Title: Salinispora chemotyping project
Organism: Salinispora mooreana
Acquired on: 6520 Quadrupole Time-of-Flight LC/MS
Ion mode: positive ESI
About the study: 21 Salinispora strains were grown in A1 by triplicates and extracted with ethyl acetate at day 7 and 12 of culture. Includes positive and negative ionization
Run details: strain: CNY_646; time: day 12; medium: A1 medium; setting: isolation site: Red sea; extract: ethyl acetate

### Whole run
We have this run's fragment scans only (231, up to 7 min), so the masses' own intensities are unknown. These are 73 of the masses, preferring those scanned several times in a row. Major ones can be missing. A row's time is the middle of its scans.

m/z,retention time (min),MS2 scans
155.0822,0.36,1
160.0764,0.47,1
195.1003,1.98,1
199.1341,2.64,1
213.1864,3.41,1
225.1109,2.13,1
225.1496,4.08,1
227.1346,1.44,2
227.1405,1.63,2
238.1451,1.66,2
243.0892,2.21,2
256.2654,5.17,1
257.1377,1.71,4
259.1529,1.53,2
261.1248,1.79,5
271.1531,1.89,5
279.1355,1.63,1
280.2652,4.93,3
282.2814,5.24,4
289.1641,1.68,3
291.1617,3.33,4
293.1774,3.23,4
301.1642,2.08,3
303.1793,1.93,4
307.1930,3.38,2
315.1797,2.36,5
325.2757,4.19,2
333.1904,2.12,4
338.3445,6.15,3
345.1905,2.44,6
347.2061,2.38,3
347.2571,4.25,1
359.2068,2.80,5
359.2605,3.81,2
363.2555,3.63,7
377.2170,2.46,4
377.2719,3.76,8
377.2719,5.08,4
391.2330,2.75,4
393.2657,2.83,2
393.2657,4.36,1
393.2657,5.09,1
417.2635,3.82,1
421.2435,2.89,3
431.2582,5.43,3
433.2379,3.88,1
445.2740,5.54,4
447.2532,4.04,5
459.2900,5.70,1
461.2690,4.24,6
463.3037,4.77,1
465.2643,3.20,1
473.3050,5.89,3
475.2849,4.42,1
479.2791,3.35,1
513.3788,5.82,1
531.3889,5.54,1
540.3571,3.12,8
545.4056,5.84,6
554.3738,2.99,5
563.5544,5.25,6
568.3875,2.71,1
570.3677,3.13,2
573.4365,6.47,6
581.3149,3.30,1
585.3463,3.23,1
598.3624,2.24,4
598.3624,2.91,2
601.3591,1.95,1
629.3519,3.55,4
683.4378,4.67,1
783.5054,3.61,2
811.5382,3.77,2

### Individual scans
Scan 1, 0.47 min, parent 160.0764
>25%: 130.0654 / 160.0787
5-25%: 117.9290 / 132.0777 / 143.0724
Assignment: [M+H]+ of C10H9NO; best candidate, uncertain: quinolin-4-ylmethanol, OCc1ccnc2ccccc12. (p = 0.55). Class: Quinolines and derivatives.
Candidates for C10H9NO [M+H]+, with the chance of each: quinolin-4-ylmethanol, OCc1ccnc2ccccc12 (0.55); other (0.45)
Assigned peaks: 130.0654 C9H8N+ (CH2O lost); 143.0724 C10H9N+•

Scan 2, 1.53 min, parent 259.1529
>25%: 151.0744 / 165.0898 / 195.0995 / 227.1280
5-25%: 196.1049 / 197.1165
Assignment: Likely formula C9H18N6O3 ([M+H]+, ion C9H19N6O3+). (p = 0.95). Class: Triazines.
Candidates for C9H18N6O3 [M+H]+, with the chance of each: COCNc1nc(NCOC)nc(NCOC)n1 (0.45); COCNc1nc(N)nc(N(COC)COC)n1 (0.24); other (0.31)
Assigned peaks: 151.0744 C7H9N3O+•; 165.0898 C8H11N3O+•; 195.0995 C7H11N6O+

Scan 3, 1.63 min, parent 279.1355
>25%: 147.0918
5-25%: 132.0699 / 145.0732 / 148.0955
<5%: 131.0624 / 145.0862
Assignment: Likely alpha-ribazole, Cc1cc2ncn(C3OC(CO)C(O)C3O)c2cc1C (C14H18N2O4, [M+H]+). (p = 0.81). Class: Nucleoside and nucleotide analogues.
Candidates for C14H18N2O4 [M+H]+, with the chance of each: alpha-ribazole, Cc1cc2ncn(C3OC(CO)C(O)C3O)c2cc1C (0.81); other (0.19)
Assigned peaks: 147.0918 C9H11N2+

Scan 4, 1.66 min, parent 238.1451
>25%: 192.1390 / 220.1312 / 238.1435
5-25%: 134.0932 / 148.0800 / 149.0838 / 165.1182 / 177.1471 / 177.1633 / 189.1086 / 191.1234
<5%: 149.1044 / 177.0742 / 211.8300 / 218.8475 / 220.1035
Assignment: Likely formula C13H19NO3 ([M+H]+, ion C13H20NO3+). (p = 0.82).
Assigned peaks: 149.0838 C9H11NO+•; 192.1390 C12H18NO+ (CH2O2 lost); 220.1312 C13H18NO2+ (H2O lost); 238.1435 C13H20NO3+ (precursor)

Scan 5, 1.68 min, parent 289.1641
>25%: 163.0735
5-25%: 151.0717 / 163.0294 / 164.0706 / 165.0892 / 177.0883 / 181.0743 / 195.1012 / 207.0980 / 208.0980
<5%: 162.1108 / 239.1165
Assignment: Likely formula C10H20N6O4 ([M+H]+, ion C10H21N6O4+). (p = 0.75). Class: Organooxygen compounds. This scan alone may not settle the call.
Candidates for C10H20N6O4 [M+H]+, with the chance of each: COCNc1nc(NCOC)nc(N(CO)COC)n1 (0.24); COCN(CO)c1nc(N)nc(N(COC)COC)n1 (0.16); other (0.60)
Assigned peaks: 163.0735 C8H9N3O+•; 165.0892 C8H11N3O+•; 177.0883 C7H9N6+; 195.1012 C9H13N3O2+•; 207.0980 C8H11N6O+

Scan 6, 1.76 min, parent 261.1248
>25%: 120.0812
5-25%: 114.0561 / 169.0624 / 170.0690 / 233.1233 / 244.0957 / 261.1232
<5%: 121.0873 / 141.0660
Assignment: [M+H]+ of C14H16N2O3. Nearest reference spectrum cyclo(Phe-4-Hyp), O=C1NC(Cc2ccccc2)C(=O)N2CC(O)CC12; the fit is partial, so an isomer is as likely. Compound class: Carboxylic acids and derivatives.
Assigned peaks: 120.0812 C8H10N+; 170.0690 C7H10N2O3+•; 261.1232 C14H17N2O3+ (precursor)

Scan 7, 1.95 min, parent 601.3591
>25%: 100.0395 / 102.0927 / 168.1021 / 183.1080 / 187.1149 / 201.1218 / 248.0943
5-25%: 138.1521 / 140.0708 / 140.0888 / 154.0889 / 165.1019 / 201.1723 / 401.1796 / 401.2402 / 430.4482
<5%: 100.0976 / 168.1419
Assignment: Best structure, with high confidence: deferrioxamine E, O=C1CCC(O)=NCCCCCN(O)C(=O)CCC(O)=NCCCCCN(O)C(=O)CCC(O)=NCCCCCN1O (C27H48N6O9, [M+H]+). (p = 0.93). Class: Macrolactams.
Candidates for C27H48N6O9 [M+H]+, with the chance of each: deferrioxamine E, O=C1CCC(O)=NCCCCCN(O)C(=O)CCC(O)=NCCCCCN(O)C(=O)CCC(O)=NCCCCCN1O (0.93); other (0.07)
Assigned peaks: 100.0395 C4H6NO2+; 140.0708 C7H10NO2+; 165.1019 C9H13N2O+; 168.1021 C9H14NO2+; 183.1080 C4H15N4O4+; 401.2402 C18H33N4O6+

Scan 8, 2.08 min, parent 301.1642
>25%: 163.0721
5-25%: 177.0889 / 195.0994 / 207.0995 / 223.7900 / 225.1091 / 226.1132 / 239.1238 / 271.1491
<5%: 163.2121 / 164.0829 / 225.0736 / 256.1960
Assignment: Likely formula C11H20N6O4 ([M+H]+, ion C11H21N6O4+). (p = 0.92).
Candidates, with the chance of each: COCNc1nc(N(CO)COC)nc(N(CO)COC)n1 as [M+H-H2O]+ (0.18); COCNc1nc(NC(C)=O)nc(N(COC)COC)n1 as [M+H]+ (0.07); COCN(CO)c1nc(NCO)nc(N(COC)COC)n1 as [M+H-H2O]+ (0.06); COCNc1nc(N(C)COC)nc(N(C=O)COC)n1 as [M+H]+ (0.04); other (0.65)
Assigned peaks: 177.0889 C9H11N3O+•; 195.0994 C7H11N6O+; 207.0995 C8H11N6O+; 225.1091 C8H13N6O2+ (C3H8O2 lost); 239.1238 C9H15N6O2+ (C2H6O2 lost); 271.1491 C10H19N6O3+ (CH2O lost)

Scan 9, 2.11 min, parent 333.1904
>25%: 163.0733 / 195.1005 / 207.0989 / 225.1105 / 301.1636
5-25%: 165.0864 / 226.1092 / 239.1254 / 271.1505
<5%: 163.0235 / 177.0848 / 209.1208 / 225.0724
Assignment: Likely formula C12H24N6O5 ([M+H]+, ion C12H25N6O5+). (p = 0.96).
Candidates for C12H24N6O5 [M+H]+, with the chance of each: COCN(COC)c1nc(NCO)nc(N(COC)COC)n1 (0.47); COCNc1nc(N(CO)COC)nc(N(COC)COC)n1 (0.30); other (0.23)
Assigned peaks: 163.0733 C6H7N6+; 165.0864 C5H13N2O4+; 207.0989 C10H13N3O2+•; 225.1105 C10H15N3O3+•; 239.1254 C9H15N6O2+; 271.1505 C10H19N6O3+ (C2H6O2 lost); 301.1636 C11H21N6O4+ (CH4O lost)

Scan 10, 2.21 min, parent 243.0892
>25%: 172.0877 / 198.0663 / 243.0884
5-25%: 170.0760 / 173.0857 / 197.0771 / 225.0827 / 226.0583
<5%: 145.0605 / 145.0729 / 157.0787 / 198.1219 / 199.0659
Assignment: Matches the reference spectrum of lumichrome. Formula C12H10N4O2, ion [M+H]+, structure Cc1cc2nc3[nH]c(=O)[nH]c(=O)c3nc2cc1C. Isomers are not excluded. Class: Pteridines and derivatives.
Assigned peaks: 172.0877 C10H10N3+ (C2HNO2 lost); 198.0663 C11H8N3O+ (CH3NO lost); 243.0884 C12H11N4O2+ (precursor)

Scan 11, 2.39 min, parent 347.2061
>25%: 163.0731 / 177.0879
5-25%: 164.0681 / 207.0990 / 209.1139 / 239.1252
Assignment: [M+H]+ of C13H26N6O5; best candidate, uncertain: COCNc1nc(N(COC)COC)nc(N(COC)COC)n1. (p = 0.68). Class: Triazines.
Candidates for C13H26N6O5 [M+H]+, with the chance of each: COCNc1nc(N(COC)COC)nc(N(COC)COC)n1 (0.68); other (0.32)
Assigned peaks: 163.0731 C6H7N6+; 207.0990 C10H13N3O2+•; 209.1139 C7H17N2O5+; 239.1252 C11H17N3O3+•

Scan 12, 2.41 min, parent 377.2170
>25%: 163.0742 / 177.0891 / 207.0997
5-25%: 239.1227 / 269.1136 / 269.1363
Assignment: C14H28N6O6, [M+H]+, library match (level 2). SMILES COCN(CO)c1nc(N(COC)COC)nc(N(COC)COC)n1 A positional isomer or stereoisomer could give the same spectrum.
Assigned peaks: 163.0742 C10H11O2+; 239.1227 C8H19N2O6+

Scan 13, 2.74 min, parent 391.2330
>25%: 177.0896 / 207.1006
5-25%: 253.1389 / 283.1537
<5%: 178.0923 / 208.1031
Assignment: Putatively Hexa(methoxymethyl)melamine (C15H30N6O6, [M+H]+): COCN(COC)c1nc(N(COC)COC)nc(N(COC)COC)n1. Belongs to Organic nitrogen compounds / Organonitrogen compounds.
Assigned peaks: 253.1389 C9H21N2O6+; 283.1537 C13H21N3O4+•

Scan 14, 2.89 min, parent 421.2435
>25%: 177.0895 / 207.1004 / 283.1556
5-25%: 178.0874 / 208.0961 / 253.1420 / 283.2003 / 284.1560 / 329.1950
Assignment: Likely COCOCN(COC)c1nc(N(COC)COC)nc(N(COC)COC)n1 (C16H32N6O7, [M+H]+). (p = 0.76). Class: Organonitrogen compounds.
Candidates for C16H32N6O7 [M+H]+, with the chance of each: COCOCN(COC)c1nc(N(COC)COC)nc(N(COC)COC)n1 (0.76); other (0.24)
Assigned peaks: 207.1004 C12H15O3+; 208.0961 C11H14NO3+

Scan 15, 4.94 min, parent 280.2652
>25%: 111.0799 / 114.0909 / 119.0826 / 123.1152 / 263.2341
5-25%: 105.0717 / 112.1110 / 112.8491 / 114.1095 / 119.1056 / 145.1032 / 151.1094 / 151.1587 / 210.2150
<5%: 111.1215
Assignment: Likely formula C18H33NO ([M+H]+, ion C18H34NO+). Much of the strong signal is not assigned to this ion.

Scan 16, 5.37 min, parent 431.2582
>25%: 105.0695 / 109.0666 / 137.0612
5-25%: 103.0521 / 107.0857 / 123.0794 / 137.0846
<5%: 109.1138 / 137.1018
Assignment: Likely formula C22H39O6P ([M+H]+, ion C22H40O6P+). This scan alone may not settle the call. (p = 0.71).
Candidates for C22H39O6P [M+H]+, with the chance of each: Salinipostin H, CCCCCCCCCCCCCOP1(=O)OCC2COC(=O)C2=C(CCC)O1 (0.30); other (0.70)
Assigned peaks: 105.0695 C8H9+; 107.0857 C8H11+; 123.0794 C8H11O+

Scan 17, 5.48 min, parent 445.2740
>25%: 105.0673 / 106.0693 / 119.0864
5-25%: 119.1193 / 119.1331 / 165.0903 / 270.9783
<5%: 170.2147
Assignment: Likely formula C23H41O6P ([M+H]+, ion C23H42O6P+). This scan alone may not settle the call. (p = 0.74).
Candidates for C23H41O6P [M+H]+, with the chance of each: Salinipostin E, CCCCCCCCCCCCCOP1(=O)OCC2COC(=O)C2=C(CC(C)C)O1 (0.25); Salinipostin C, CCCCCCCCCCCCCOP1(=O)OCC2COC(=O)C2=C(CCCC)O1 (0.19); other (0.56)
Assigned peaks: 119.0864 C9H11+; 165.0903 C10H13O2+

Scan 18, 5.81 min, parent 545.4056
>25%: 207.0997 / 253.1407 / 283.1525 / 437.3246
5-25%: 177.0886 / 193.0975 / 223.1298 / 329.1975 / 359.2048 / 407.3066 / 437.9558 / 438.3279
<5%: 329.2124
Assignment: Likely formula C26H52N6O6 ([M+H]+, ion C26H53N6O6+). (p = 0.79).
Candidates for C26H52N6O6 [M+H]+, with the chance of each: CCCCCCCCCCCCOCN(COC)c1nc(N(COC)COC)nc(N(COC)COC)n1 (in silico) (0.22); other (0.78)
Assigned peaks: 177.0886 C7H9N6+; 193.0975 C10H13N2O2+; 329.1975 C17H29O6+; 329.2124 C10H29N6O6+; 359.2048 C14H27N6O5+; 437.3246 C24H43N3O4+•

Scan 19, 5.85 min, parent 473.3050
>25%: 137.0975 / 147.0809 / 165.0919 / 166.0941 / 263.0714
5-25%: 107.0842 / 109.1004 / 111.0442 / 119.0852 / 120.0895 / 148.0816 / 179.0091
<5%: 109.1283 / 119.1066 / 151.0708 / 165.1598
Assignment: Likely Salinipostin A, CCCCCCCCCCCCCCCOP1(=O)OCC2COC(=O)C2=C(CCCC)O1 or a close isomer (C25H45O6P, [M+H]+). (p = 0.70).
Assigned peaks: 107.0842 C8H11+; 109.1004 C8H13+; 111.0442 C6H7O2+; 119.0852 C9H11+; 147.0809 C10H11O+; 165.0919 C10H13O2+; 179.0091 C5H8O5P+

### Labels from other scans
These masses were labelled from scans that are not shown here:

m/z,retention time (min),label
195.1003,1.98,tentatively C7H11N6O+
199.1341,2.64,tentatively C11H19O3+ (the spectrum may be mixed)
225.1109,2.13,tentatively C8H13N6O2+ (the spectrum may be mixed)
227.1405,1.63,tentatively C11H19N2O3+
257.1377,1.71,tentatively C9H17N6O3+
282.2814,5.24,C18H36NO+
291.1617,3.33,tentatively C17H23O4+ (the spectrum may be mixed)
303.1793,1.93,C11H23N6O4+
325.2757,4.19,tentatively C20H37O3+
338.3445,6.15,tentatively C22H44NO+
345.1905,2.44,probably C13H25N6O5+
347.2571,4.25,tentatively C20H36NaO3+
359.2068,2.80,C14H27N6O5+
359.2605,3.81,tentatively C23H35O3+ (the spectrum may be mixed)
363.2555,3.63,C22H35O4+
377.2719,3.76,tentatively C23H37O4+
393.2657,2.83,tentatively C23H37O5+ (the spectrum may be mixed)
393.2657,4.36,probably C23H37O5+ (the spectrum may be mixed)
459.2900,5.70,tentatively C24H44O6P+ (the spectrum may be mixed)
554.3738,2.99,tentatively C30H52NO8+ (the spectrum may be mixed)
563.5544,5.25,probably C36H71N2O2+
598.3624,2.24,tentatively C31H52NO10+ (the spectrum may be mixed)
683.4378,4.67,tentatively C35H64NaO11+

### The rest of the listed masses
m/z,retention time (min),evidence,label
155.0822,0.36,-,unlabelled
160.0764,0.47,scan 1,"tentatively quinolin-4-ylmethanol, C10H9NO [M+H]+"
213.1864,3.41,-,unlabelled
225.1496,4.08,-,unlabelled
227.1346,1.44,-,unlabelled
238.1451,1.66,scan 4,probably C13H19NO3 [M+H]+
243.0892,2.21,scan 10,"putatively lumichrome, C12H10N4O2 [M+H]+"
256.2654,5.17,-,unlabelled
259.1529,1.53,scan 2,probably C9H18N6O3 [M+H]+
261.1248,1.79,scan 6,"tentatively cyclo(Phe-4-Hyp) or an isomer, C14H16N2O3 [M+H]+"
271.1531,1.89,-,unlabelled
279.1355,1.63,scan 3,"likely alpha-ribazole, C14H18N2O4 [M+H]+"
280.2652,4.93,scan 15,probably C18H33NO [M+H]+ (the spectrum may be mixed)
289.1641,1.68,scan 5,probably C10H20N6O4 [M+H]+
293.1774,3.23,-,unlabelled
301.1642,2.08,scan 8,probably C11H20N6O4 [M+H]+
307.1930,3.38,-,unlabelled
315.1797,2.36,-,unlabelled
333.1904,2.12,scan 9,probably C12H24N6O5 [M+H]+
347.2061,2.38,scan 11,"tentatively COCNc1nc(N(COC)COC)nc(N(COC)COC)n1, C13H26N6O5 [M+H]+, usually a lab contaminant"
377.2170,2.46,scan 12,"putatively COCN(CO)c1nc(N(COC)COC)nc(N(COC)COC)n1, C14H28N6O6 [M+H]+, usually a lab contaminant"
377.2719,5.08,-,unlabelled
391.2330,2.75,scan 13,"putatively Hexa(methoxymethyl)melamine, C15H30N6O6 [M+H]+, usually a lab contaminant"
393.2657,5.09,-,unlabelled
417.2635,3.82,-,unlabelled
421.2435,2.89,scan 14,"likely COCOCN(COC)c1nc(N(COC)COC)nc(N(COC)COC)n1, C16H32N6O7 [M+H]+, usually a lab contaminant"
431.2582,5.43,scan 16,probably C22H39O6P [M+H]+
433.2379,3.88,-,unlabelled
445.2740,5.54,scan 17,probably C23H41O6P [M+H]+
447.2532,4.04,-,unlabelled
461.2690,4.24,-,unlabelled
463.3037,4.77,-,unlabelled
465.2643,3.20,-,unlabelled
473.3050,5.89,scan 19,"likely Salinipostin A or an isomer, C25H45O6P [M+H]+"
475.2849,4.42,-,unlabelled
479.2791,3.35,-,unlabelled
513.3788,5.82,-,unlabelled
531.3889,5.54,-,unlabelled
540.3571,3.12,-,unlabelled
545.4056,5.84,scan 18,probably C26H52N6O6 [M+H]+
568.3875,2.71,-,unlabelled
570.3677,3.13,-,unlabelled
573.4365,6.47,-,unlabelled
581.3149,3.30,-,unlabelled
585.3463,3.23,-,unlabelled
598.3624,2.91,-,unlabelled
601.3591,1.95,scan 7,"deferrioxamine E, C27H48N6O9 [M+H]+"
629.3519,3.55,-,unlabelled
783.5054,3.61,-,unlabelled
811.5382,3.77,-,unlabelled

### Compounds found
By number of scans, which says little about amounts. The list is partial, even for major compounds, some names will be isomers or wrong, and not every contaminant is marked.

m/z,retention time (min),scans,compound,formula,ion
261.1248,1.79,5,tentatively cyclo(Phe-4-Hyp) or an isomer,C14H16N2O3,[M+H]+
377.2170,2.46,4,"putatively COCN(CO)c1nc(N(COC)COC)nc(N(COC)COC)n1, usually a lab contaminant",C14H28N6O6,[M+H]+
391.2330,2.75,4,"putatively Hexa(methoxymethyl)melamine, usually a lab contaminant",C15H30N6O6,[M+H]+
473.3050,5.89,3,likely Salinipostin A or an isomer,C25H45O6P,[M+H]+
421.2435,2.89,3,"likely COCOCN(COC)c1nc(N(COC)COC)nc(N(COC)COC)n1, usually a lab contaminant",C16H32N6O7,[M+H]+
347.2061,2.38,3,"tentatively COCNc1nc(N(COC)COC)nc(N(COC)COC)n1, usually a lab contaminant",C13H26N6O5,[M+H]+
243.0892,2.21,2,putatively lumichrome,C12H10N4O2,[M+H]+
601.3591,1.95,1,deferrioxamine E,C27H48N6O9,[M+H]+
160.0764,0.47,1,tentatively quinolin-4-ylmethanol,C10H9NO,[M+H]+
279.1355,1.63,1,likely alpha-ribazole,C14H18N2O4,[M+H]+